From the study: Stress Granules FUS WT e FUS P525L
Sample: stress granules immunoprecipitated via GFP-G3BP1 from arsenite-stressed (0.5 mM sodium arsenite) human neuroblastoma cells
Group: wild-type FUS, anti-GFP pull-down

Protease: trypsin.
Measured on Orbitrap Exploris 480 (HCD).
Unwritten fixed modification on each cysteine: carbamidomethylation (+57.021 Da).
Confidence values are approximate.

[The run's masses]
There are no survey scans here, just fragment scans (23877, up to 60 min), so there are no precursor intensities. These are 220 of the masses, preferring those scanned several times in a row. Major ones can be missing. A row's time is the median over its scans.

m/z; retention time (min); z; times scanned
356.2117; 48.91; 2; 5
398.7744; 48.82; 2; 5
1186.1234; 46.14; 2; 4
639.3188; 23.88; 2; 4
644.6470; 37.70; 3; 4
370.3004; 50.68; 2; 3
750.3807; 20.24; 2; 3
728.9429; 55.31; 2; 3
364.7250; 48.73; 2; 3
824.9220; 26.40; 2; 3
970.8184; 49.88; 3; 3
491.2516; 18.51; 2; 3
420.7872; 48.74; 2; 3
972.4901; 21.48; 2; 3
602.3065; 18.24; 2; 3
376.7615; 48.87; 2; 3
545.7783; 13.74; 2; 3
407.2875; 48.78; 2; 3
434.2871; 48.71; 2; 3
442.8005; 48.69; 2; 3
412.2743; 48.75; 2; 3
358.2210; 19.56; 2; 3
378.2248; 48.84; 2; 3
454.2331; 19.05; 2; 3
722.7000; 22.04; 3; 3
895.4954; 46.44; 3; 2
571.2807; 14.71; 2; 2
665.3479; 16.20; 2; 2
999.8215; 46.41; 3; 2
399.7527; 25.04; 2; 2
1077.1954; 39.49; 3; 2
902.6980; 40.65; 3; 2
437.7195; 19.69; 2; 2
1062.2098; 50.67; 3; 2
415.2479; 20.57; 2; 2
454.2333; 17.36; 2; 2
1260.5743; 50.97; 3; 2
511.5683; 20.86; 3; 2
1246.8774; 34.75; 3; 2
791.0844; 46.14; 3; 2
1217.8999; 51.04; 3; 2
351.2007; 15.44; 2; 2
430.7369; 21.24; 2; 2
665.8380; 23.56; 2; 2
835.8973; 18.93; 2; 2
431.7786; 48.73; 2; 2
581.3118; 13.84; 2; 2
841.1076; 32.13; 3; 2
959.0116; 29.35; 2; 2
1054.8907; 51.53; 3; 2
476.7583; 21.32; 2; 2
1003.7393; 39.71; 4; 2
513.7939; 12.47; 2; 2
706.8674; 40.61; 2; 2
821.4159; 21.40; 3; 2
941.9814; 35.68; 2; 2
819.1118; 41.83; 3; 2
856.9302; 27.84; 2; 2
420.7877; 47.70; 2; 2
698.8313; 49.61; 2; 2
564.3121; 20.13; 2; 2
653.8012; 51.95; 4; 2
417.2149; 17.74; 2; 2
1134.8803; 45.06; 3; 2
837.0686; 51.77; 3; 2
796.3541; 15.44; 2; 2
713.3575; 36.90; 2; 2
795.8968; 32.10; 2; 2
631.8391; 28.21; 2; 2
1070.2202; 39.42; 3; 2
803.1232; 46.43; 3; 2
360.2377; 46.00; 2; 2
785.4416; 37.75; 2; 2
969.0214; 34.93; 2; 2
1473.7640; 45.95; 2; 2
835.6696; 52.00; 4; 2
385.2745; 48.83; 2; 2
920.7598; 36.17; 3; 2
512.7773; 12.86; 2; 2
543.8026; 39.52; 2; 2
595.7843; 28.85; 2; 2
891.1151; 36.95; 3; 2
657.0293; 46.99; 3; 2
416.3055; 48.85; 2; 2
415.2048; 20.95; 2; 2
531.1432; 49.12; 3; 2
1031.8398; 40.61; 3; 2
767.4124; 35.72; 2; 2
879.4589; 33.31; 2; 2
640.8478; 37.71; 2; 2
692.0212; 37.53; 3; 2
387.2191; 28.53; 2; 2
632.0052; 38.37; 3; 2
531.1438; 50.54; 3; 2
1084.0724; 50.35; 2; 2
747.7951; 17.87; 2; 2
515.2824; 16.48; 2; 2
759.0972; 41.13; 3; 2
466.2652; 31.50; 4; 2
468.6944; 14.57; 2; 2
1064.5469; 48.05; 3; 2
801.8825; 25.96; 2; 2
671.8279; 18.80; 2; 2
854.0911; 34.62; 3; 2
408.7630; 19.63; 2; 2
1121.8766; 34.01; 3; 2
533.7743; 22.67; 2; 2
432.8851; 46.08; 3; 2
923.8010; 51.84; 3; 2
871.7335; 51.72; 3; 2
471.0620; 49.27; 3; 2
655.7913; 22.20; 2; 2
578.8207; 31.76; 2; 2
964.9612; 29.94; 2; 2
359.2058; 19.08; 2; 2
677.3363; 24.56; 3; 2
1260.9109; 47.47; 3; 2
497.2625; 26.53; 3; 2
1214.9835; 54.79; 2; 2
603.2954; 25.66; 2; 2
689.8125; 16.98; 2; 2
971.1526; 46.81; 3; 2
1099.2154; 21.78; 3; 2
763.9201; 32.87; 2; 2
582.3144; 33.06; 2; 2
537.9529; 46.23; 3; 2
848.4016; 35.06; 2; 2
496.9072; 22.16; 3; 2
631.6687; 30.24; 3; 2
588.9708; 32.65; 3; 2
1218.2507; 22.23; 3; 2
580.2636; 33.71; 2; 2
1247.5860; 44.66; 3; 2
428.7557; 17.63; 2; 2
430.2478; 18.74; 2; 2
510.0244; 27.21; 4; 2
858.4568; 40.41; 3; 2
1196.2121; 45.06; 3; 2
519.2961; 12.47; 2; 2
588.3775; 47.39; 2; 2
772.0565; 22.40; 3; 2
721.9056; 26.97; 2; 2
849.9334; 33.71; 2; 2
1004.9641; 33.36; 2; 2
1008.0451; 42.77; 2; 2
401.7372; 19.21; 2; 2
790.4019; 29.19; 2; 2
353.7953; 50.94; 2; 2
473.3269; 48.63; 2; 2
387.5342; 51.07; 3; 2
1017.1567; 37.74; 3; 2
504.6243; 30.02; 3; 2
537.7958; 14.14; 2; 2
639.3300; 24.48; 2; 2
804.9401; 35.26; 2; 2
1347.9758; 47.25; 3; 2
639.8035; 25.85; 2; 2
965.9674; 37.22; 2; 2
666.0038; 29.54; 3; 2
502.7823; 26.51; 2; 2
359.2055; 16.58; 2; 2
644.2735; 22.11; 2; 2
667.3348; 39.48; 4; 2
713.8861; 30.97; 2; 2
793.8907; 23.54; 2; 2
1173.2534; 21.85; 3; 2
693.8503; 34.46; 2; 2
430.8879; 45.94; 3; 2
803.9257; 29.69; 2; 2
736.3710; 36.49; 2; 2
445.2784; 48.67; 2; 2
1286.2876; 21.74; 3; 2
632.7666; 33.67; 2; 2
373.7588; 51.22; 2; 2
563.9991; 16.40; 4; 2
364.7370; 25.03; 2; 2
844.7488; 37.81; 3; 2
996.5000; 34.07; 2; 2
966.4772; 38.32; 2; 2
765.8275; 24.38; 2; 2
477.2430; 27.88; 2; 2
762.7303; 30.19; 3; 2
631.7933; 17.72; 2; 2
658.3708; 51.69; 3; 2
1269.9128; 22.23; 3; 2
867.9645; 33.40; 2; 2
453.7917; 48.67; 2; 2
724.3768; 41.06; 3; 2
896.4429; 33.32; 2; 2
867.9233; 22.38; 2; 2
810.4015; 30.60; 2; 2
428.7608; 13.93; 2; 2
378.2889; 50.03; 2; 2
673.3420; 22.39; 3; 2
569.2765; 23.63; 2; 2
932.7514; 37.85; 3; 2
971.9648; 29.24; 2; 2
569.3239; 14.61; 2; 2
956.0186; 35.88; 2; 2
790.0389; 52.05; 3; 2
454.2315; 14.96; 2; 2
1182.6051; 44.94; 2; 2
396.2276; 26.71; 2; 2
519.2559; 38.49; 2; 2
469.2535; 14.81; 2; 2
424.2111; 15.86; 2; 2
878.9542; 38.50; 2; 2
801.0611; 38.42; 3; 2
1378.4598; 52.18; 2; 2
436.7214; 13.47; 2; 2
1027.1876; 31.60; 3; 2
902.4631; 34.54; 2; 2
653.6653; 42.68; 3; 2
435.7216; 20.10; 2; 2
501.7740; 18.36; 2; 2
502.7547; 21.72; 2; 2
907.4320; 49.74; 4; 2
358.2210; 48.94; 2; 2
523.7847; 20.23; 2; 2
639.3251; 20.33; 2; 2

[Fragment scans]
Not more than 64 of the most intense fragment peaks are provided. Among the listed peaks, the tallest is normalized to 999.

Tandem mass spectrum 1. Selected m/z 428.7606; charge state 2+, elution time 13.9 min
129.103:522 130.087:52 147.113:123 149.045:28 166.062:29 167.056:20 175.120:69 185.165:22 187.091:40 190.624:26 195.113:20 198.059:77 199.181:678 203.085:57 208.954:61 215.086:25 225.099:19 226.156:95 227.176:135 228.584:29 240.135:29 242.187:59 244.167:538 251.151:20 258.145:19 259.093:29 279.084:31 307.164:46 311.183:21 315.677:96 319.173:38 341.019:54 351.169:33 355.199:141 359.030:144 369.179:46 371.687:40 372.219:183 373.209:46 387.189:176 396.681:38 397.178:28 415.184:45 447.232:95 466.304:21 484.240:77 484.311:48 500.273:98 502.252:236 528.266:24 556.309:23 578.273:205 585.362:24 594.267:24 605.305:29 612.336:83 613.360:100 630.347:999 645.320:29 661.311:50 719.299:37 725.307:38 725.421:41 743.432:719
First choice: ILKEEPK
Match probability: 0.99
Alternatives: none in contention
Labelled peaks:
129.103 522 y1-H2O
130.087 52 y1-NH3
147.113 123 y1
149.045 28 none
166.062 29 none
167.056 20 none
175.120 69 none
185.165 22 none
187.091 40 none
190.624 26 none
195.113 20 none
198.059 77 none
199.181 678 a2
203.085 57 none
208.954 61 none
215.086 25 none
225.099 19 none
226.156 95 y2-H2O
227.176 135 b2
228.584 29 none
240.135 29 internal KE-H2O
242.187 59 internal LK
244.167 538 y2
251.151 20 none
258.145 19 internal KE
259.093 29 internal EE
279.084 31 none
307.164 46 y5-NH3^2
311.183 21 none
315.677 96 y5^2
319.173 38 none
341.019 54 none
351.169 33 none
355.199 141 y3-H2O
359.030 144 none
369.179 46 internal KEE-H2O
371.687 40 none
372.219 183 y6^2
373.209 46 y3
387.189 176 internal KEE
396.681 38 none
397.178 28 none
415.184 45 none
447.232 95 none
466.304 21 b4-H2O
484.240 77 y4-H2O
484.311 48 b4
500.273 98 internal LKEE
502.252 236 y4
528.266 24 none
556.309 23 none
578.273 205 none
585.362 24 a5
594.267 24 none
605.305 29 none
612.336 83 y5-H2O
613.360 100 b5
630.347 999 y5
645.320 29 none
661.311 50 none
719.299 37 none
725.307 38 none
725.421 41 y6-H2O
743.432 719 y6
Probably mixed in: MM(ox)MQSGR (2+), giving 175.120 y1, 279.084 b2, 319.173 y3, 447.232 y4, 578.273 y5, 725.307 y6

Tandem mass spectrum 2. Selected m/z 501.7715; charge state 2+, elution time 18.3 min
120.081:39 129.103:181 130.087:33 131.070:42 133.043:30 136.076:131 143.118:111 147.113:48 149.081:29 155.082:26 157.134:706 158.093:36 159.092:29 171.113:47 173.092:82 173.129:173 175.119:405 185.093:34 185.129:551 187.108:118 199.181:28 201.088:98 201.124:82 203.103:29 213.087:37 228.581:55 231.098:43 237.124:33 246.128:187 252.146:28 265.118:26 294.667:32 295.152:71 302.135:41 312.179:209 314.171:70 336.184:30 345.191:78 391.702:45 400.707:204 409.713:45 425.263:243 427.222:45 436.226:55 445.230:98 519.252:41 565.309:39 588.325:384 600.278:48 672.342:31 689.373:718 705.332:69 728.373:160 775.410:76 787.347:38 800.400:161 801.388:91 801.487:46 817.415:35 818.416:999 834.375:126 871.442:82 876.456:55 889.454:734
First choice: LAETYLHR
Match probability: 0.99
Alternatives: none in contention
Labelled peaks:
120.081 39 none
129.103 181 none
130.087 33 none
131.070 42 none
133.043 30 none
136.076 131 imm Y
143.118 111 none
147.113 48 none
149.081 29 none
155.082 26 none
157.134 706 a2
158.093 36 y1-NH3
159.092 29 none
171.113 47 none
173.092 82 internal AE-CO
173.129 173 none
175.119 405 y1
185.093 34 none
185.129 551 b2
187.108 118 none
199.181 28 none
201.088 98 internal AE
201.124 82 none
203.103 29 internal ET-CO
213.087 37 internal ET-H2O
228.581 55 none
231.098 43 internal ET
237.124 33 internal TY-CO
246.128 187 none
252.146 28 none
265.118 26 internal TY
294.667 32 y4^2
295.152 71 y2-NH3
302.135 41 internal AET
312.179 209 y2
314.171 70 b3
336.184 30 y5-H2O^2
345.191 78 y5^2
391.702 45 none
400.707 204 y6-H2O^2
409.713 45 y6^2
425.263 243 y3
427.222 45 none
436.226 55 y7-H2O^2
445.230 98 y7^2
519.252 41 none
565.309 39 none
588.325 384 y4
600.278 48 none
672.342 31 y5-NH3
689.373 718 y5
705.332 69 none
728.373 160 none
775.410 76 none
787.347 38 none
800.400 161 y6-H2O
801.388 91 y6-NH3
801.487 46 none
817.415 35 none
818.416 999 y6
834.375 126 none
871.442 82 y7-H2O
876.456 55 none
889.454 734 y7

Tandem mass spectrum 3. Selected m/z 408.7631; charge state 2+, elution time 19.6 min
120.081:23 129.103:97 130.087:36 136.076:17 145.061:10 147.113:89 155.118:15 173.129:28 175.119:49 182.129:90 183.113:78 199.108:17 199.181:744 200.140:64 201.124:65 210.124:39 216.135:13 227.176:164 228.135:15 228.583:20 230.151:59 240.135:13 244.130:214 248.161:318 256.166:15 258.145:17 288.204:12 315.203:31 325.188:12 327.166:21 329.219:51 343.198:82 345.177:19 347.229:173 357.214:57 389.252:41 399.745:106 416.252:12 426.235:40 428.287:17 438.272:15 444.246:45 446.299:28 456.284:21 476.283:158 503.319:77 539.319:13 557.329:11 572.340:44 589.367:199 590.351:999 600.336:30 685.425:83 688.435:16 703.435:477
First choice: ILSGVVTK
Match probability: 0.99
Alternatives: none in contention
Labelled peaks:
120.081 23 none
129.103 97 y1-H2O
130.087 36 y1-NH3
136.076 17 none
145.061 10 internal SG
147.113 89 y1
155.118 15 none
173.129 28 internal LS-CO
175.119 49 none
182.129 90 none
183.113 78 internal LS-H2O
199.108 17 none
199.181 744 a2
200.140 64 none
201.124 65 internal LS
210.124 39 none
216.135 13 none
227.176 164 b2
228.135 15 none
228.583 20 none
230.151 59 y2-H2O
240.135 13 internal LSG-H2O
244.130 214 internal SGV
248.161 318 y2
256.166 15 internal GVV
258.145 17 internal LSG
288.204 12 none
315.203 31 none
325.188 12 none
327.166 21 none
329.219 51 y3-H2O
343.198 82 internal SGVV
345.177 19 none
347.229 173 y3
357.214 57 internal LSGV
389.252 41 none
399.745 106 none
416.252 12 none
426.235 40 none
428.287 17 y4-H2O
438.272 15 none
444.246 45 none
446.299 28 y4
456.284 21 none
476.283 158 none
503.319 77 y5
539.319 13 none
557.329 11 none
572.340 44 y6-H2O
589.367 199 none
590.351 999 y6
600.336 30 none
685.425 83 y7-H2O
688.435 16 none
703.435 477 y7

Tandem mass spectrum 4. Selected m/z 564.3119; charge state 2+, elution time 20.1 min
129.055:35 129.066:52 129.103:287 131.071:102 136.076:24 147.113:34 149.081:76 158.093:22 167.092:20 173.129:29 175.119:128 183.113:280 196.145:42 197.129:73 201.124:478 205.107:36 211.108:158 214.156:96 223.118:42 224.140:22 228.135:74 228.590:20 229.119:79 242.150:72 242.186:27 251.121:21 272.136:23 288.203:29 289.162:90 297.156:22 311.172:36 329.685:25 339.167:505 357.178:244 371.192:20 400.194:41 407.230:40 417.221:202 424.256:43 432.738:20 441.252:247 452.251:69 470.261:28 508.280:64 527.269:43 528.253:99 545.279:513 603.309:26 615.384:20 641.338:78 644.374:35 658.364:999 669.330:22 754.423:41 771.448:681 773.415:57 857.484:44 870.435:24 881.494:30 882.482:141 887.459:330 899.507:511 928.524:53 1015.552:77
First choice: EVQILQQNR
Match probability: 0.99
Alternatives: none in contention
Labelled peaks:
129.055 35 none
129.066 52 none
129.103 287 none
131.071 102 none
136.076 24 none
147.113 34 none
149.081 76 none
158.093 22 y1-NH3
167.092 20 none
173.129 29 none
175.119 128 y1
183.113 280 none
196.145 42 none
197.129 73 none
201.124 478 a2
205.107 36 none
211.108 158 b2-H2O
214.156 96 internal QI-CO
223.118 42 none
224.140 22 none
228.135 74 internal VQ
228.590 20 none
229.119 79 b2
242.150 72 internal QI
242.186 27 none
251.121 21 none
272.136 23 y2-NH3
288.203 29 none
289.162 90 y2
297.156 22 none
311.172 36 none
329.685 25 y5^2
339.167 505 b3-H2O
357.178 244 b3
371.192 20 none
400.194 41 y3-NH3
407.230 40 none
417.221 202 y3
424.256 43 none
432.738 20 none
441.252 247 none
452.251 69 b4-H2O
470.261 28 b4
508.280 64 none
527.269 43 y4-H2O
528.253 99 y4-NH3
545.279 513 y4
603.309 26 none
615.384 20 none
641.338 78 y5-NH3
644.374 35 none
658.364 999 y5
669.330 22 none
754.423 41 y6-NH3
771.448 681 y6
773.415 57 none
857.484 44 none
870.435 24 none
881.494 30 none
882.482 141 y7-NH3
887.459 330 none
899.507 511 y7
928.524 53 none
1015.552 77 none

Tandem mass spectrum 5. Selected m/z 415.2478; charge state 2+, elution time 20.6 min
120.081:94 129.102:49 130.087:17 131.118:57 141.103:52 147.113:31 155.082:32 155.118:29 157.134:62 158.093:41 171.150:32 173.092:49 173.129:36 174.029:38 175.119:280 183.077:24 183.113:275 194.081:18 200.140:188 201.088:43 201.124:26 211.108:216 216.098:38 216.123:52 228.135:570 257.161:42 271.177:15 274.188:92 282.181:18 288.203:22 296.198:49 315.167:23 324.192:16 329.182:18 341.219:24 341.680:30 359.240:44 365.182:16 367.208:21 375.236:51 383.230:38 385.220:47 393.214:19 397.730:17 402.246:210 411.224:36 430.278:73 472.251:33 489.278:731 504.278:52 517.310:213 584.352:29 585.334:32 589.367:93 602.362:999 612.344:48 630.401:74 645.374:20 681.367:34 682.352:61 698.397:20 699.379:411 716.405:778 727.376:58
First choice: LNLSQVR
Match probability: 0.99
Alternatives: none in contention
Labelled peaks:
120.081 94 none
129.102 49 none
130.087 17 none
131.118 57 none
141.103 52 none
147.113 31 none
155.082 32 none
155.118 29 none
157.134 62 none
158.093 41 y1-NH3
171.150 32 none
173.092 49 none
173.129 36 internal LS-CO
174.029 38 none
175.119 280 y1
183.077 24 none
183.113 275 internal LS-H2O
194.081 18 none
200.140 188 a2
201.088 43 none
201.124 26 internal LS
211.108 216 b2-NH3
216.098 38 internal SQ
216.123 52 none
228.135 570 b2
257.161 42 y2-NH3
271.177 15 none
274.188 92 y2
282.181 18 none
288.203 22 none
296.198 49 none
315.167 23 internal NLS
324.192 16 b3-NH3
329.182 18 internal LSQ
341.219 24 b3
341.680 30 none
359.240 44 none
365.182 16 none
367.208 21 none
375.236 51 none
383.230 38 none
385.220 47 y3-NH3
393.214 19 none
397.730 17 none
402.246 210 y3
411.224 36 b4-NH3
430.278 73 none
472.251 33 y4-NH3
489.278 731 y4
504.278 52 none
517.310 213 none
584.352 29 y5-H2O
585.334 32 y5-NH3
589.367 93 none
602.362 999 y5
612.344 48 none
630.401 74 none
645.374 20 none
681.367 34 none
682.352 61 none
698.397 20 y6-H2O
699.379 411 y6-NH3
716.405 778 y6
727.376 58 none

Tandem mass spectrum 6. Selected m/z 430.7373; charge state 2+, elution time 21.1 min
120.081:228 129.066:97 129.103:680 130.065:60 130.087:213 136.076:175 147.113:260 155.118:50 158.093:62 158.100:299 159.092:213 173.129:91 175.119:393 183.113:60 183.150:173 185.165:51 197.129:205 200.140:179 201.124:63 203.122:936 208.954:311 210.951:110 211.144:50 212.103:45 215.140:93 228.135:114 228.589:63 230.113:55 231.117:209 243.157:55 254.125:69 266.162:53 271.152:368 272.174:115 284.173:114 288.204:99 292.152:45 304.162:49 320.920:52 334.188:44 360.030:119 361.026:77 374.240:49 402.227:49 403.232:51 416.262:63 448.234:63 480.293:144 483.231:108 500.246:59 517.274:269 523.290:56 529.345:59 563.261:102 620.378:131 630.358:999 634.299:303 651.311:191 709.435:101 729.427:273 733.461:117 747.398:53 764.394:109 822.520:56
First choice: MVLNVER
Match probability: 0.99
Alternatives: none in contention
Labelled peaks:
120.081 228 none
129.066 97 none
129.103 680 none
130.065 60 none
130.087 213 none
136.076 175 none
147.113 260 none
155.118 50 none
158.093 62 y1-NH3
158.100 299 none
159.092 213 none
173.129 91 none
175.119 393 y1
183.113 60 none
183.150 173 none
185.165 51 none
197.129 205 none
200.140 179 none
201.124 63 none
203.122 936 a2
208.954 311 none
210.951 110 none
211.144 50 none
212.103 45 none
215.140 93 none
228.135 114 none
228.589 63 none
230.113 55 none
231.117 209 b2
243.157 55 none
254.125 69 none
266.162 53 none
271.152 368 none
272.174 115 none
284.173 114 none
288.204 99 none
292.152 45 none
304.162 49 y2
320.920 52 none
334.188 44 none
360.030 119 none
361.026 77 none
374.240 49 none
402.227 49 none
403.232 51 y3
416.262 63 none
448.234 63 none
480.293 144 none
483.231 108 none
500.246 59 y4-NH3
517.274 269 y4
523.290 56 none
529.345 59 none
563.261 102 none
620.378 131 none
630.358 999 y5
634.299 303 none
651.311 191 none
709.435 101 none
729.427 273 y6
733.461 117 none
747.398 53 none
764.394 109 none
822.520 56 none

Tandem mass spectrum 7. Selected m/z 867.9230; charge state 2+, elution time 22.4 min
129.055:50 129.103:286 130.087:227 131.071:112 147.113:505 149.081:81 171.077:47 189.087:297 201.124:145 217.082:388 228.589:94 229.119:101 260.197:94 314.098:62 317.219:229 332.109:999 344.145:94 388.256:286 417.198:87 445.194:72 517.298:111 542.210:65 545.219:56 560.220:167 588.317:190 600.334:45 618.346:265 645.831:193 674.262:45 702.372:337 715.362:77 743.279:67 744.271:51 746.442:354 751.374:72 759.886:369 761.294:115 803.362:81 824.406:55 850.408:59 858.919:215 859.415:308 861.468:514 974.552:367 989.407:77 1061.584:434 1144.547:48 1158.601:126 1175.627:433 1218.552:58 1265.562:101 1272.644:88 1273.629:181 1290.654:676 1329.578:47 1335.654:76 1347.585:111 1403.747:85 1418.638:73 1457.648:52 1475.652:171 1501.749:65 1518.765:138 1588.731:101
First choice: SEDLDNSIDKTEAGIK
Match probability: 0.99
Alternatives: none in contention
Labelled peaks:
129.055 50 none
129.103 286 y1-H2O
130.087 227 y1-NH3
131.071 112 none
147.113 505 y1
149.081 81 none
171.077 47 none
189.087 297 a2
201.124 145 internal SI
217.082 388 b2
228.589 94 none
229.119 101 internal DL
260.197 94 y2
314.098 62 b3-H2O
317.219 229 y3
332.109 999 b3
344.145 94 internal DLD
388.256 286 y4
417.198 87 a4
445.194 72 b4
517.298 111 y5
542.210 65 b5-H2O
545.219 56 none
560.220 167 b5
588.317 190 y11^2
600.334 45 y6-H2O
618.346 265 y6
645.831 193 y12^2
674.262 45 b6
702.372 337 y13^2
715.362 77 none
743.279 67 b7-H2O
744.271 51 b7-NH3
746.442 354 y7
751.374 72 y14-NH3^2
759.886 369 y14^2
761.294 115 b7
803.362 81 none
824.406 55 y15^2
850.408 59 none
858.919 215 precursor-H2O^2
859.415 308 precursor-NH3^2
861.468 514 y8
974.552 367 y9
989.407 77 b9
1061.584 434 y10
1144.547 48 none
1158.601 126 y11-NH3
1175.627 433 y11
1218.552 58 b11
1265.562 101 none
1272.644 88 y12-H2O
1273.629 181 y12-NH3
1290.654 676 y12
1329.578 47 b12-H2O
1335.654 76 none
1347.585 111 b12
1403.747 85 y13
1418.638 73 b13
1457.648 52 b14-H2O
1475.652 171 b14
1501.749 65 y14-NH3
1518.765 138 y14
1588.731 101 b15

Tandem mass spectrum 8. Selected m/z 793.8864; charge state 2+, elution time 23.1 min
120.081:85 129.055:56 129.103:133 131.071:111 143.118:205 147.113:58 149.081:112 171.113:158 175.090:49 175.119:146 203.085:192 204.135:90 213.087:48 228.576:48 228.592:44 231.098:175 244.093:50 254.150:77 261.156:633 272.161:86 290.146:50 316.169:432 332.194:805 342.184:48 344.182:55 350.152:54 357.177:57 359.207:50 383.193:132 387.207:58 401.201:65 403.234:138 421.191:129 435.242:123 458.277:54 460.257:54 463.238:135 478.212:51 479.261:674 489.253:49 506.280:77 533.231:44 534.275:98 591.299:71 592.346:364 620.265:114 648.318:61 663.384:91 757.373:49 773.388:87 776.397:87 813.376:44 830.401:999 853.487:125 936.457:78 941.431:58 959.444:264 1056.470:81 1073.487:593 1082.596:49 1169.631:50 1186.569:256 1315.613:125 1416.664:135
First choice: AVTELNEPLSNEDR
Match probability: 0.99
Alternatives: none in contention
Labelled peaks:
120.081 85 none
129.055 56 none
129.103 133 none
131.071 111 none
143.118 205 a2
147.113 58 none
149.081 112 none
171.113 158 b2
175.090 49 none
175.119 146 y1
203.085 192 none
204.135 90 none
213.087 48 none
228.576 48 none
228.592 44 none
231.098 175 none
244.093 50 none
254.150 77 b3-H2O
261.156 633 none
272.161 86 b3
290.146 50 y2
316.169 432 none
332.194 805 none
342.184 48 none
344.182 55 internal TEL
350.152 54 none
357.177 57 internal ELN
359.207 50 none
383.193 132 b4-H2O
387.207 58 none
401.201 65 b4
403.234 138 none
421.191 129 none
435.242 123 none
458.277 54 none
460.257 54 none
463.238 135 none
478.212 51 none
479.261 674 none
489.253 49 none
506.280 77 none
533.231 44 y4
534.275 98 none
591.299 71 none
592.346 364 none
620.265 114 y5
648.318 61 none
663.384 91 none
757.373 49 b7
773.388 87 none
776.397 87 none
813.376 44 y7-NH3
830.401 999 y7
853.487 125 none
936.457 78 none
941.431 58 y8-H2O
959.444 264 y8
1056.470 81 y9-NH3
1073.487 593 y9
1082.596 49 none
1169.631 50 none
1186.569 256 y10
1315.613 125 y11
1416.664 135 y12

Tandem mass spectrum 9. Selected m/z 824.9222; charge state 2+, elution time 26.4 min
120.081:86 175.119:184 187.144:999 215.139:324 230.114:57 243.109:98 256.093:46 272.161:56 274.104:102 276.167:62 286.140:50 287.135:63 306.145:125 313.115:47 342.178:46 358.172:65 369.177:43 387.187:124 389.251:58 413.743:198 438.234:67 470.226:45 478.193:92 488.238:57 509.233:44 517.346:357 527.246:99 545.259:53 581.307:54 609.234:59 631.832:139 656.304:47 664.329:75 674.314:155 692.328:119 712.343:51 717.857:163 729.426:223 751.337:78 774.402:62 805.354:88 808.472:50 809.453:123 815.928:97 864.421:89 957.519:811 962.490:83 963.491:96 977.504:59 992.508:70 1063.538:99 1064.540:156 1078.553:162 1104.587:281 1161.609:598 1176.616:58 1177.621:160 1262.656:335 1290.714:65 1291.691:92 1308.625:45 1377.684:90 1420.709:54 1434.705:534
First choice: TLGDTGFMPPDKITR
Match probability: 0.99
Alternatives: none in contention
Labelled peaks:
120.081 86 imm F
175.119 184 y1
187.144 999 a2
215.139 324 b2
230.114 57 none
243.109 98 none
256.093 46 internal GDT-H2O
272.161 56 b3
274.104 102 internal GDT
276.167 62 y2
286.140 50 internal LGD
287.135 63 none
306.145 125 internal TGF
313.115 47 none
342.178 46 none
358.172 65 none
369.177 43 b4-H2O
387.187 124 b4
389.251 58 y3
413.743 198 y7^2
438.234 67 internal PPDK
470.226 45 b5-H2O
478.193 92 none
488.238 57 b5
509.233 44 none
517.346 357 y4
527.246 99 b6-H2O
545.259 53 b6
581.307 54 y10^2
609.234 59 none
631.832 139 y11^2
656.304 47 none
664.329 75 a7
674.314 155 b7-H2O
692.328 119 b7
712.343 51 none
717.857 163 y13^2
729.426 223 y6
751.337 78 none
774.402 62 y14^2
805.354 88 b8-H2O
808.472 50 y7-H2O
809.453 123 y7-NH3
815.928 97 none
864.421 89 none
957.519 811 y8
962.490 83 none
963.491 96 none
977.504 59 none
992.508 70 none
1063.538 99 none
1064.540 156 none
1078.553 162 none
1104.587 281 y9
1161.609 598 y10
1176.616 58 none
1177.621 160 none
1262.656 335 y11
1290.714 65 none
1291.691 92 none
1308.625 45 none
1377.684 90 y12
1420.709 54 none
1434.705 534 y13

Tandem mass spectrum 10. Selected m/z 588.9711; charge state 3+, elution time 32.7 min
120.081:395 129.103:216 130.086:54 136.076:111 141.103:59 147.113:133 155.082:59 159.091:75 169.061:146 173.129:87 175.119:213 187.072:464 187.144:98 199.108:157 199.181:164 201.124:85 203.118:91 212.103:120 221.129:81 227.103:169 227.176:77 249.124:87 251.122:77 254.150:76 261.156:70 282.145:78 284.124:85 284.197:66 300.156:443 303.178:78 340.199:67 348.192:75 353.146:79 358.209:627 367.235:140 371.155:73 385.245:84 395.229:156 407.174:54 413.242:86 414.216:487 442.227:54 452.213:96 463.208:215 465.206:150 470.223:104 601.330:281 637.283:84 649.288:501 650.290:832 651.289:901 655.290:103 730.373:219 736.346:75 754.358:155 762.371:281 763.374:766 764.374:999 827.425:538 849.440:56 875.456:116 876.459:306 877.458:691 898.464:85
First choice: FMQTFVLAPEGSVPNK
Match probability: 0.99
Alternatives: none in contention
Labelled peaks:
120.081 395 imm F
129.103 216 y1-H2O
130.086 54 y1-NH3
136.076 111 none
141.103 59 none
147.113 133 y1
155.082 59 none
159.091 75 none
169.061 146 none
173.129 87 none
175.119 213 none
187.072 464 none
187.144 98 none
199.108 157 none
199.181 164 none
201.124 85 none
203.118 91 none
212.103 120 none
221.129 81 none
227.103 169 none
227.176 77 none
249.124 87 none
251.122 77 a2
254.150 76 none
261.156 70 y2
282.145 78 none
284.124 85 internal PEG
284.197 66 internal VLA
300.156 443 none
303.178 78 none
340.199 67 y3-H2O
348.192 75 internal TFV
353.146 79 none
358.209 627 y3
367.235 140 none
371.155 73 internal PEGS
385.245 84 none
395.229 156 none
407.174 54 b3
413.242 86 none
414.216 487 y8^2
442.227 54 none
452.213 96 none
463.208 215 none
465.206 150 none
470.223 104 internal PEGSV
601.330 281 y6
637.283 84 b5-H2O
649.288 501 none
650.290 832 none
651.289 901 none
655.290 103 b5
730.373 219 y7
736.346 75 b6-H2O
754.358 155 b6
762.371 281 none
763.374 766 none
764.374 999 none
827.425 538 y8
849.440 56 b7-H2O
875.456 116 none
876.459 306 none
877.458 691 none
898.464 85 y9
Probably mixed in: EGLLLWCQR (2+), giving 175.119 y1, 187.072 b2, 300.156 b3, 303.178 y2, 413.242 b4, 463.208 y3, 649.288 y4, 762.371 y5, 875.456 y6

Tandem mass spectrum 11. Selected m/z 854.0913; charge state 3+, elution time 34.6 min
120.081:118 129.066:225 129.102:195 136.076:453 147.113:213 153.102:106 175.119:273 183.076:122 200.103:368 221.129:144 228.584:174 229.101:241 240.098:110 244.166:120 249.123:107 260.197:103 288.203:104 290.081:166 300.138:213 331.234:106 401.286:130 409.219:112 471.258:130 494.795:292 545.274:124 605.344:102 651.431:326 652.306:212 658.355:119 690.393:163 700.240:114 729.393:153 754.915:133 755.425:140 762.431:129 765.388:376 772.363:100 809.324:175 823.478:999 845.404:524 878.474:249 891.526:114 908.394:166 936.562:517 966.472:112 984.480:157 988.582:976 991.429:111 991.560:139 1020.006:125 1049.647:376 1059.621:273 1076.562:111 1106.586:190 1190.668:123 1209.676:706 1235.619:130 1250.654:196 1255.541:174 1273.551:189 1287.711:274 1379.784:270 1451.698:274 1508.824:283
First choice: ECPEGHVVTYTPMAPGNYLIAIK
Match probability: 0.99
Alternatives: none in contention
Labelled peaks:
120.081 118 none
129.066 225 none
129.102 195 y1-H2O
136.076 453 imm Y
147.113 213 y1
153.102 106 none
175.119 273 none
183.076 122 none
200.103 368 none
221.129 144 none
228.584 174 none
229.101 241 none
240.098 110 none
244.166 120 none
249.123 107 none
260.197 103 y2
288.203 104 none
290.081 166 b2
300.138 213 internal PMA
331.234 106 y3
401.286 130 none
409.219 112 none
471.258 130 none
494.795 292 y9^2
545.274 124 internal PGNYL
605.344 102 none
651.431 326 none
652.306 212 none
658.355 119 internal PGNYLI
690.393 163 none
700.240 114 none
729.393 153 none
754.915 133 none
755.425 140 none
762.431 129 none
765.388 376 none
772.363 100 none
809.324 175 b7
823.478 999 none
845.404 524 none
878.474 249 none
891.526 114 y8
908.394 166 b8
936.562 517 none
966.472 112 none
984.480 157 none
988.582 976 y9
991.429 111 b9-H2O
991.560 139 none
1020.006 125 none
1049.647 376 none
1059.621 273 y10
1076.562 111 none
1106.586 190 none
1190.668 123 y11
1209.676 706 none
1235.619 130 none
1250.654 196 none
1255.541 174 b11-H2O
1273.551 189 b11
1287.711 274 y12
1379.784 270 none
1451.698 274 none
1508.824 283 none

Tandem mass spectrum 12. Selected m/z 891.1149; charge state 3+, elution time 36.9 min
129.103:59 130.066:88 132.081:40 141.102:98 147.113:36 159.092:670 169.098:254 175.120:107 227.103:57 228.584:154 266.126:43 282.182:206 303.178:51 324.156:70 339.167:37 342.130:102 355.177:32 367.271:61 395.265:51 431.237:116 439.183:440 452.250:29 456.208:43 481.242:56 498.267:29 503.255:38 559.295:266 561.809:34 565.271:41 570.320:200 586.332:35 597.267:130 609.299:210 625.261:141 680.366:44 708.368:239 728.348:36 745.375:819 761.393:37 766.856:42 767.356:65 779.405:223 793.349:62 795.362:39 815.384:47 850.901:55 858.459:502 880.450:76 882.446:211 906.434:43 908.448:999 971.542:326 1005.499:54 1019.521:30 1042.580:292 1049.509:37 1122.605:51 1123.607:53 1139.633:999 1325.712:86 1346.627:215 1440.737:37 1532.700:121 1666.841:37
First choice: LTEHQVAEPPEDWPALIWQQQR
Match probability: 0.99
Alternatives: none in contention
Labelled peaks:
129.103 59 none
130.066 88 none
132.081 40 none
141.102 98 internal PA-CO
147.113 36 none
159.092 670 imm W
169.098 254 internal PA
175.120 107 y1
227.103 57 internal EP
228.584 154 none
266.126 43 internal HQ
282.182 206 internal PAL
303.178 51 y2
324.156 70 internal EPP
339.167 37 none
342.130 102 internal PED
355.177 32 internal WPA
367.271 61 none
395.265 51 internal PALI
431.237 116 y3
439.183 440 internal PPED
452.250 29 none
456.208 43 none
481.242 56 b4
498.267 29 none
503.255 38 b9^2
559.295 266 y4
561.809 34 y9-NH3^2
565.271 41 none
570.320 200 y9^2
586.332 35 none
597.267 130 none
609.299 210 b5
625.261 141 internal PPEDW
680.366 44 none
708.368 239 b6
728.348 36 y5-NH3
745.375 819 y5
761.393 37 b7-H2O
766.856 42 b13^2
767.356 65 b13^2+i
779.405 223 b7
793.349 62 none
795.362 39 none
815.384 47 b14^2
850.901 55 b15^2
858.459 502 y6
880.450 76 a8
882.446 211 y14^2
906.434 43 none
908.448 999 b8
971.542 326 y7
1005.499 54 b9
1019.521 30 none
1042.580 292 y8
1049.509 37 none
1122.605 51 y9-NH3
1123.607 53 y9-NH3+i
1139.633 999 y9
1325.712 86 y10
1346.627 215 b12
1440.737 37 y11
1532.700 121 b13
1666.841 37 y13

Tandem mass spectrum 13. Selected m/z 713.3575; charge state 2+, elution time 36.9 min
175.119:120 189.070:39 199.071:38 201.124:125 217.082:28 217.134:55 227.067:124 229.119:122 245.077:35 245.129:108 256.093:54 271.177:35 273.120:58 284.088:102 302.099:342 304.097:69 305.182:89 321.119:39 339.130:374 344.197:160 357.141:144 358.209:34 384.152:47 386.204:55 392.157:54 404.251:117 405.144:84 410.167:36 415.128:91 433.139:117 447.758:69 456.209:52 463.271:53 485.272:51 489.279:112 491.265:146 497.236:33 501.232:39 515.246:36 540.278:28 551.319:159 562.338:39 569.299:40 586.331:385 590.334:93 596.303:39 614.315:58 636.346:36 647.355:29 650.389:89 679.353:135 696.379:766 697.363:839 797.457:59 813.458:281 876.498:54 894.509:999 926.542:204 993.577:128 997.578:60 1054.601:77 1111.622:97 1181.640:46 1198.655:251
First choice: EDGMVPFVFVGTK
Match probability: 0.99
Alternatives: none in contention
Labelled peaks:
175.119 120 none
189.070 39 none
199.071 38 none
201.124 125 none
217.082 28 a2
217.134 55 none
227.067 124 b2-H2O
229.119 122 none
245.077 35 b2
245.129 108 none
256.093 54 none
271.177 35 none
273.120 58 none
284.088 102 b3-H2O
302.099 342 b3
304.097 69 internal DGM
305.182 89 y3
321.119 39 none
339.130 374 none
344.197 160 internal VPF
357.141 144 none
358.209 34 none
384.152 47 none
386.204 55 none
392.157 54 none
404.251 117 y4
405.144 84 a4
410.167 36 none
415.128 91 b4-H2O
433.139 117 b4
447.758 69 y8^2
456.209 52 none
463.271 53 none
485.272 51 none
489.279 112 none
491.265 146 internal PFVF
497.236 33 none
501.232 39 none
515.246 36 none
540.278 28 none
551.319 159 y5
562.338 39 none
569.299 40 none
586.331 385 none
590.334 93 internal PFVFV
596.303 39 none
614.315 58 none
636.346 36 none
647.355 29 internal PFVFVG
650.389 89 y6
679.353 135 none
696.379 766 none
697.363 839 none
797.457 59 y7
813.458 281 none
876.498 54 y8-H2O
894.509 999 y8
926.542 204 none
993.577 128 y9
997.578 60 none
1054.601 77 none
1111.622 97 none
1181.640 46 y11
1198.655 251 none

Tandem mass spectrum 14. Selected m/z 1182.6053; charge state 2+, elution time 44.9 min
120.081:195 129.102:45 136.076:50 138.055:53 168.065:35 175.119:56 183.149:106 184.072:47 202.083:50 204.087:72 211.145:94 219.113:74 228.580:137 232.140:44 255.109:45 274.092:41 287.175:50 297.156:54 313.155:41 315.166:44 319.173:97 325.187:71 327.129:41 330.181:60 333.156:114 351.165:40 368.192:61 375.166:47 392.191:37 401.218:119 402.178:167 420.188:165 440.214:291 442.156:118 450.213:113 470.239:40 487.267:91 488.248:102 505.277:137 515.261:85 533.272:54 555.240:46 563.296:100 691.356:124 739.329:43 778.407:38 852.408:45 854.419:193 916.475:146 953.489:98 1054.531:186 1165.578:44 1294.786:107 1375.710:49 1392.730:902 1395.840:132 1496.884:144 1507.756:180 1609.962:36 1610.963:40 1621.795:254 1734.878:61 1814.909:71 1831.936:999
First choice: FANSLPINDPLQTVYQLMSGR
Match probability: 0.99
Alternatives: none in contention
Labelled peaks:
120.081 195 imm F
129.102 45 none
136.076 50 imm Y
138.055 53 none
168.065 35 none
175.119 56 y1
183.149 106 internal LP-CO
184.072 47 internal NS-H2O
202.083 50 internal NS
204.087 72 none
211.145 94 internal LP
219.113 74 b2
228.580 137 none
232.140 44 y2
255.109 45 none
274.092 41 none
287.175 50 none
297.156 54 internal NSL-H2O
313.155 41 none
315.166 44 internal NSL
319.173 97 y3
325.187 71 internal PIN
327.129 41 internal NDP
330.181 60 none
333.156 114 b3
351.165 40 none
368.192 61 none
375.166 47 none
392.191 37 a4
401.218 119 none
402.178 167 b4-H2O
420.188 165 b4
440.214 291 internal PIND
442.156 118 none
450.213 113 y4
470.239 40 none
487.267 91 none
488.248 102 none
505.277 137 a5
515.261 85 b5-H2O
533.272 54 b5
555.240 46 none
563.296 100 y5
691.356 124 y6
739.329 43 none
778.407 38 none
852.408 45 none
854.419 193 y7
916.475 146 y16^2
953.489 98 y8
1054.531 186 y9
1165.578 44 none
1294.786 107 none
1375.710 49 y12-NH3
1392.730 902 y12
1395.840 132 none
1496.884 144 none
1507.756 180 y13
1609.962 36 none
1610.963 40 none
1621.795 254 y14
1734.878 61 y15
1814.909 71 y16-NH3
1831.936 999 y16

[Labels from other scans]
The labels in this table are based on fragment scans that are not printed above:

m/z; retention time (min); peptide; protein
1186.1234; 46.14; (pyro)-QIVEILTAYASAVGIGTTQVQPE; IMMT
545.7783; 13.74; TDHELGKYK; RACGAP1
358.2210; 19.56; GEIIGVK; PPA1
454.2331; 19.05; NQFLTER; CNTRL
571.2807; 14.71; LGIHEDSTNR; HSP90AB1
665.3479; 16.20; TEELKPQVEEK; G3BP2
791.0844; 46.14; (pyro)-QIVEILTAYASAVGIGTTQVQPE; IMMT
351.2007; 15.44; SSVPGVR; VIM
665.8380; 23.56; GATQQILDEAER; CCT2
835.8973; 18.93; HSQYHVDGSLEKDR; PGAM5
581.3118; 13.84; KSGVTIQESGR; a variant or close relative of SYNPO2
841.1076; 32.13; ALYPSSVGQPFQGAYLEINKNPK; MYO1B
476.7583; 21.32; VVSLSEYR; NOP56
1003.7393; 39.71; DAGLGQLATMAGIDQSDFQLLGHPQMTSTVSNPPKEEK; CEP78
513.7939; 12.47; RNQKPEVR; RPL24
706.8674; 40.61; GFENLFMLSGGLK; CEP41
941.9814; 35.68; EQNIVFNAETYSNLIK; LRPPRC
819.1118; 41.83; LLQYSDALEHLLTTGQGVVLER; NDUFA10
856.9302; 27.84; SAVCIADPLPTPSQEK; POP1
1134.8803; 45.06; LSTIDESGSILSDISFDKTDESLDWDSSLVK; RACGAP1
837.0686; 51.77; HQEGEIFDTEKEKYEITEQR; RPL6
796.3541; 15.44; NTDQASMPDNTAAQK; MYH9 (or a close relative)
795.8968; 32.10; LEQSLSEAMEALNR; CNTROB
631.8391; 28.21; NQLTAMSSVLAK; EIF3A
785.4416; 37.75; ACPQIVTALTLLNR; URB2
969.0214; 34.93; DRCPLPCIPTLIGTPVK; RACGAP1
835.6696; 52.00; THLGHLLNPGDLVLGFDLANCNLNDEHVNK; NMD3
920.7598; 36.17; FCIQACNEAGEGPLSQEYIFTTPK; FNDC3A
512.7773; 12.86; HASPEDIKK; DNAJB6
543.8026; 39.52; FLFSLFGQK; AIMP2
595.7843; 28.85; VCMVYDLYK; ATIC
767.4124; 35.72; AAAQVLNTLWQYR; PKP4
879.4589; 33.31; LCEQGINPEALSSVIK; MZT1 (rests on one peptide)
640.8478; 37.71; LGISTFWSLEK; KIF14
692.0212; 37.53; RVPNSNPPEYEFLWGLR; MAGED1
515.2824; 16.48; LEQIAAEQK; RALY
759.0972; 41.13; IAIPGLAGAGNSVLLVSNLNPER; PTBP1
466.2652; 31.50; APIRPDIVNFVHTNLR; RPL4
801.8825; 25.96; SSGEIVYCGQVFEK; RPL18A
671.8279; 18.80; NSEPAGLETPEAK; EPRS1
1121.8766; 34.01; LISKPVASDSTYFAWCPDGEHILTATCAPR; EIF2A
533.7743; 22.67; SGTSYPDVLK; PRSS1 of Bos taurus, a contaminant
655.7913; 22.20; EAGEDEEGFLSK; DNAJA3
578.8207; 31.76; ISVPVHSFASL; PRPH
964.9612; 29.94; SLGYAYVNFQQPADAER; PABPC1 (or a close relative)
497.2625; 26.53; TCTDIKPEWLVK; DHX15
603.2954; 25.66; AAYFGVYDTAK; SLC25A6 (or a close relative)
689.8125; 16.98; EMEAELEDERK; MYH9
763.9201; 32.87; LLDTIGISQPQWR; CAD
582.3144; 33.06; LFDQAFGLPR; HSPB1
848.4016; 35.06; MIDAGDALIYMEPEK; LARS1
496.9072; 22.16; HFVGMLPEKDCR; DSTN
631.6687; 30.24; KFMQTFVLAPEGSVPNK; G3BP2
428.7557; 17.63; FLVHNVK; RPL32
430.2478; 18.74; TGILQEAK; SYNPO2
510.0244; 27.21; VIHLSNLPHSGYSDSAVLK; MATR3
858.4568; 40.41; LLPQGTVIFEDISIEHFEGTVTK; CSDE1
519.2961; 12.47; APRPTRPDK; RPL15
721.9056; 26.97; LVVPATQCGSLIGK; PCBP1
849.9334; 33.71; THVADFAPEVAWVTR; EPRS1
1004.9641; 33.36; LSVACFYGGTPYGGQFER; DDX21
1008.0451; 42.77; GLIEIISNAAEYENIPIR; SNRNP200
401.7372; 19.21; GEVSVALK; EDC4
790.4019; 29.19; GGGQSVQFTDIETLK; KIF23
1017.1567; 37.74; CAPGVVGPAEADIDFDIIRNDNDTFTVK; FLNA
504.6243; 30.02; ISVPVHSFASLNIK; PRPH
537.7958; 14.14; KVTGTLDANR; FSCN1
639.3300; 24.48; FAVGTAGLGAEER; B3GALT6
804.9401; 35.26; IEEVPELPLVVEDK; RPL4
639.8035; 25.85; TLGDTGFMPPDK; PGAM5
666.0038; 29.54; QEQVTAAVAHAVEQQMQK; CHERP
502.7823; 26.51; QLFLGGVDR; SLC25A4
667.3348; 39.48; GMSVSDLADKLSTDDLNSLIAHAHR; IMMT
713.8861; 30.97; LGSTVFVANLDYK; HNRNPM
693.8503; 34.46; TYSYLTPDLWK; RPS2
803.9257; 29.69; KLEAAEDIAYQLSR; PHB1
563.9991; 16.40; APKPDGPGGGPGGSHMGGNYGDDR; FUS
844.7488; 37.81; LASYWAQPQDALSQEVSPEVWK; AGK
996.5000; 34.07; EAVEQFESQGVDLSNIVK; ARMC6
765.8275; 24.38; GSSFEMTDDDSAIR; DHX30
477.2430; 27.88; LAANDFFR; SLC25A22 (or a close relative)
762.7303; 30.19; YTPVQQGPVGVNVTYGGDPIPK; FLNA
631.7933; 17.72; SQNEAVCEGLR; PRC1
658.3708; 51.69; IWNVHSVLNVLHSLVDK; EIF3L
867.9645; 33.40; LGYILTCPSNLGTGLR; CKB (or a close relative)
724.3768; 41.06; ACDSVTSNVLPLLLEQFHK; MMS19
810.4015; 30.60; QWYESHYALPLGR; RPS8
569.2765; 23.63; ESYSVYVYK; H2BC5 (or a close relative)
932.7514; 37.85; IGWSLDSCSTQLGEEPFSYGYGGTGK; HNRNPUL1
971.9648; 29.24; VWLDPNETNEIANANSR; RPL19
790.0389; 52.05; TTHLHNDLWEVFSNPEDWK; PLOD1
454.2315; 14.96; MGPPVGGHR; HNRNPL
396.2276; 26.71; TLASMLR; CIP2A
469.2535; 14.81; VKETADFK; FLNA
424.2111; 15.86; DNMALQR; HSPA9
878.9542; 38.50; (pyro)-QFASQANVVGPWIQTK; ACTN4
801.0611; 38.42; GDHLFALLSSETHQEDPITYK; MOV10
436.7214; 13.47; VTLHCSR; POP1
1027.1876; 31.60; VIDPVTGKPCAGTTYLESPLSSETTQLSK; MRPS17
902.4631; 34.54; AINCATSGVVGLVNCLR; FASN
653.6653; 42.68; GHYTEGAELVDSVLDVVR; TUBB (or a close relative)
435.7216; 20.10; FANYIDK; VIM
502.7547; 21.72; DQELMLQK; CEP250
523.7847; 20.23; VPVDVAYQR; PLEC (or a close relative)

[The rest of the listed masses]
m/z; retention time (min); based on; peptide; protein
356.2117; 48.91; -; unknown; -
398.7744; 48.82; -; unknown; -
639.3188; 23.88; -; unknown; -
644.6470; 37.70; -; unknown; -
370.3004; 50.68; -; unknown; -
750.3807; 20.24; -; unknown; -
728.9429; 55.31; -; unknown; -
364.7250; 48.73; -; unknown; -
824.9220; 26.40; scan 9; TLGDTGFMPPDKITR; PGAM5
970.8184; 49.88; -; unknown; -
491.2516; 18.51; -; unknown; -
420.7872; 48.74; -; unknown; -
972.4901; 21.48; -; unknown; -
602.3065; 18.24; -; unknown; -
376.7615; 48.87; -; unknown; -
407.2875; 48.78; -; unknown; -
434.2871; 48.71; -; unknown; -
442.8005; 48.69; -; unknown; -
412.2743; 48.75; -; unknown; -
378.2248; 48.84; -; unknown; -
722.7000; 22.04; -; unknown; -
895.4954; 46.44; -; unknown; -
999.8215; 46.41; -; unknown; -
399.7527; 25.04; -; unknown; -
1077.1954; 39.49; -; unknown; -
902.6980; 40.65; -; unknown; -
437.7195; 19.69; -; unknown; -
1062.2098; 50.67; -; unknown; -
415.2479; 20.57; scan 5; LNLSQVR; DDX1
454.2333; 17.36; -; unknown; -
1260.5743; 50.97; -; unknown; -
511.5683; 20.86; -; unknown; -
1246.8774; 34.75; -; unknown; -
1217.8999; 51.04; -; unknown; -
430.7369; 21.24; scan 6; MVLNVER; CEP57L1
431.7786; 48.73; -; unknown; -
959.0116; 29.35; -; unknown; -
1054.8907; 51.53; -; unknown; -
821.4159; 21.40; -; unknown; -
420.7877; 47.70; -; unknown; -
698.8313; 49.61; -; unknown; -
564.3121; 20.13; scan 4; EVQILQQNR; KIF14
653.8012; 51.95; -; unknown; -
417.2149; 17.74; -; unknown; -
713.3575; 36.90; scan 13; EDGMVPFVFVGTK; FXR1
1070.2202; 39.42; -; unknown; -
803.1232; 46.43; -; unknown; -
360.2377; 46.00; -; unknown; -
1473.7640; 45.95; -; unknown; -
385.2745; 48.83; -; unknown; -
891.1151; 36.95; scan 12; LTEHQVAEPPEDWPALIWQQQR; EDC4
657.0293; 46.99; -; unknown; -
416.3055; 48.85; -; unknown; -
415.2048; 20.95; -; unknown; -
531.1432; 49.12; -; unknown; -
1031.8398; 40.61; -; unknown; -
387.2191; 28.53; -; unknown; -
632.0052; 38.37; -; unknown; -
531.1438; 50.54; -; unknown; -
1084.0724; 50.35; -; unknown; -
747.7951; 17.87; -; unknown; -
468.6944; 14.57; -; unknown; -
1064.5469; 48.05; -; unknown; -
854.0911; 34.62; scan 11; ECPEGHVVTYTPMAPGNYLIAIK; FLNC
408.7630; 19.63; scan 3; ILSGVVTK; RPS11
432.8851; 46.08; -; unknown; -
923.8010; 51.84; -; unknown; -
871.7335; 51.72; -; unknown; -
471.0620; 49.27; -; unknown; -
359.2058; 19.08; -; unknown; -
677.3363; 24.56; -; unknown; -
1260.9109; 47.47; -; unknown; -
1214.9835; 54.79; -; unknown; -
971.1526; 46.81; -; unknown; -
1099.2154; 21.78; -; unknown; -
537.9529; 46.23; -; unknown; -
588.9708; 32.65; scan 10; FMQTFVLAPEGSVPNK; G3BP2
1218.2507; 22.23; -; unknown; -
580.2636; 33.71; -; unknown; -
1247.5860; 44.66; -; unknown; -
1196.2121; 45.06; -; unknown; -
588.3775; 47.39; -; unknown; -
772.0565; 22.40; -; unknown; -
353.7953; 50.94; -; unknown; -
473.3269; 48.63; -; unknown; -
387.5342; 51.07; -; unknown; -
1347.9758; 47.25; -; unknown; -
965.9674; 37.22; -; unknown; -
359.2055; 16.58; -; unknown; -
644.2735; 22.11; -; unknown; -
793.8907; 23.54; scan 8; AVTELNEPLSNEDR; YWHAH
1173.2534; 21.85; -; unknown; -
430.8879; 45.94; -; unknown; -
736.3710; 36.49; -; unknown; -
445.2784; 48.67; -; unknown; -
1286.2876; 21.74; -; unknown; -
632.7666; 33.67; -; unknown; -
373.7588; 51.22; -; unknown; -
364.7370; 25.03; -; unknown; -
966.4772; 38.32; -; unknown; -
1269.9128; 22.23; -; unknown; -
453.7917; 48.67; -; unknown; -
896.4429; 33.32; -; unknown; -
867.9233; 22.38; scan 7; SEDLDNSIDKTEAGIK; SMC3
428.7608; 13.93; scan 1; ILKEEPK; ATXN2L
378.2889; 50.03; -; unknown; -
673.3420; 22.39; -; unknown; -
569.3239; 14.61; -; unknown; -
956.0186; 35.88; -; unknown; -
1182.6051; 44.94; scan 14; FANSLPINDPLQTVYQLMSGR; SEC16A
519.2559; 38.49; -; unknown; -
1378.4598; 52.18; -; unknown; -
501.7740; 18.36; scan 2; LAETYLHR; DDX6
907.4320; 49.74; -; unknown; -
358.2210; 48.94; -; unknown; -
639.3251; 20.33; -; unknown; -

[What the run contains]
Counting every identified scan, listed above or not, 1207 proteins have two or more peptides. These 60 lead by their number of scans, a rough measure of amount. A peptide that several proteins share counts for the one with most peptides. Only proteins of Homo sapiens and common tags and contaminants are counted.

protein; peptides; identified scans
Myosin-10 (MYH10, P35580); 117; 158
Filamin-A (FLNA, P21333); 97; 130
Plectin (PLEC, Q15149); 115; 129
Actin, cytoplasmic 2 (ACTG1, P63261); 35; 112
A-kinase anchor protein 9 (AKAP9, Q99996); 98; 108
Myosin-9 (MYH9, P35579); 85; 107
Fatty acid synthase (FASN, P49327); 85; 103
MICOS complex subunit MIC60 (IMMT, Q16891); 56; 101
Enhancer of mRNA-decapping protein 4 (EDC4, Q6P2E9); 59; 100
Pericentrin (PCNT, O95613); 84; 97
Citron Rho-interacting kinase (CIT, O14578); 76; 97
Serine protease 1 (PRSS1, P00760, Bos taurus), a common contaminant; 35; 97
ADP/ATP translocase 2 (SLC25A5, P05141); 33; 97
Bifunctional glutamate/proline--tRNA ligase (EPRS1, P07814); 65; 89
Alpha-actinin-1 (ACTN1, P12814); 59; 88
Heterogeneous nuclear ribonucleoprotein M (HNRNPM, P52272); 49; 84
Peripherin (PRPH, P41219); 47; 84
Kinesin-like protein KIF14 (KIF14, Q15058); 65; 82
Centrosome-associated protein CEP250 (CEP250, Q9BV73); 67; 80
Kinesin-like protein KIF23 (KIF23, Q02241); 52; 79
Polyadenylate-binding protein 1 (PABPC1, P11940); 46; 76
Heat shock protein HSP 90-beta (HSP90AB1, P08238); 47; 74
Ras GTPase-activating protein-binding protein 1 (G3BP1, Q13283); 26; 73
Isoleucine--tRNA ligase, cytoplasmic (IARS1, P41252); 52; 71
Golgin subfamily A member 2 (GOLGA2, Q08379); 45; 71
Rac GTPase-activating protein 1 (RACGAP1, Q9H0H5); 41; 68
Pericentriolar material 1 protein (PCM1, Q15154); 54; 67
ATPase family AAA domain-containing protein 3A (ATAD3A, Q9NVI7); 45; 67
Vimentin (VIM, P08670); 37; 67
Tubulin beta chain (TUBB, P07437); 34; 66
Centrosomal protein of 192 kDa (CEP192, Q8TEP8); 58; 65
CCR4-NOT transcription complex subunit 1 (CNOT1, A5YKK6); 54; 65
Structural maintenance of chromosomes protein 1A (SMC1A, Q14683); 50; 64
Centrosomal protein of 128 kDa (CEP128, Q6ZU80); 49; 63
Probable ATP-dependent RNA helicase DDX17 (DDX17, Q92841); 41; 63
Elongation factor 1-alpha 1 (EEF1A1, P68104) (or a close relative); 28; 63
Structural maintenance of chromosomes protein 3 (SMC3, Q9UQE7); 48; 62
Elongation factor 2 (EEF2, P13639); 46; 62
Heat shock cognate 71 kDa protein (HSPA8, P11142); 38; 62
ATP-dependent RNA helicase DHX30 (DHX30, Q7L2E3); 50; 61
Helicase MOV-10 (MOV10, Q9HCE1); 42; 61
Centrosomal protein of 152 kDa (CEP152, O94986); 53; 60
CDK5 regulatory subunit-associated protein 2 (CDK5RAP2, Q96SN8); 51; 60
Clathrin heavy chain 1 (CLTC, Q00610); 51; 59
Rootletin (CROCC, Q5TZA2); 53; 58
Regulator of nonsense transcripts 1 (UPF1, Q92900); 45; 57
Pre-mRNA-processing-splicing factor 8 (PRPF8, Q6P2Q9); 49; 56
Nucleolar and coiled-body phosphoprotein 1 (NOLC1, Q14978); 40; 55
Large ribosomal subunit protein uL4 (RPL4, P36578); 36; 54
Unconventional myosin-Va (MYO5A, Q9Y4I1); 44; 53
Unconventional myosin-Ib (MYO1B, O43795); 39; 53
RNA-binding protein FXR1 (FXR1, P51114); 36; 53
Synaptopodin-2 (SYNPO2, Q9UMS6); 42; 52
Inositol 1,4,5-trisphosphate-gated calcium channel ITPR2 (ITPR2, Q14571); 49; 50
Arginine--tRNA ligase, cytoplasmic (RARS1, P54136); 37; 49
Centrosome-associated protein 350 (CEP350, Q5VT06); 48; 48
Matrin-3 (MATR3, P43243); 33; 48
Tubulin alpha-1A chain (TUBA1A, Q71U36) (or a close relative); 25; 48
U5 small nuclear ribonucleoprotein 200 kDa helicase (SNRNP200, O75643); 40; 46
Neurosecretory protein VGF (VGF, O15240); 30; 46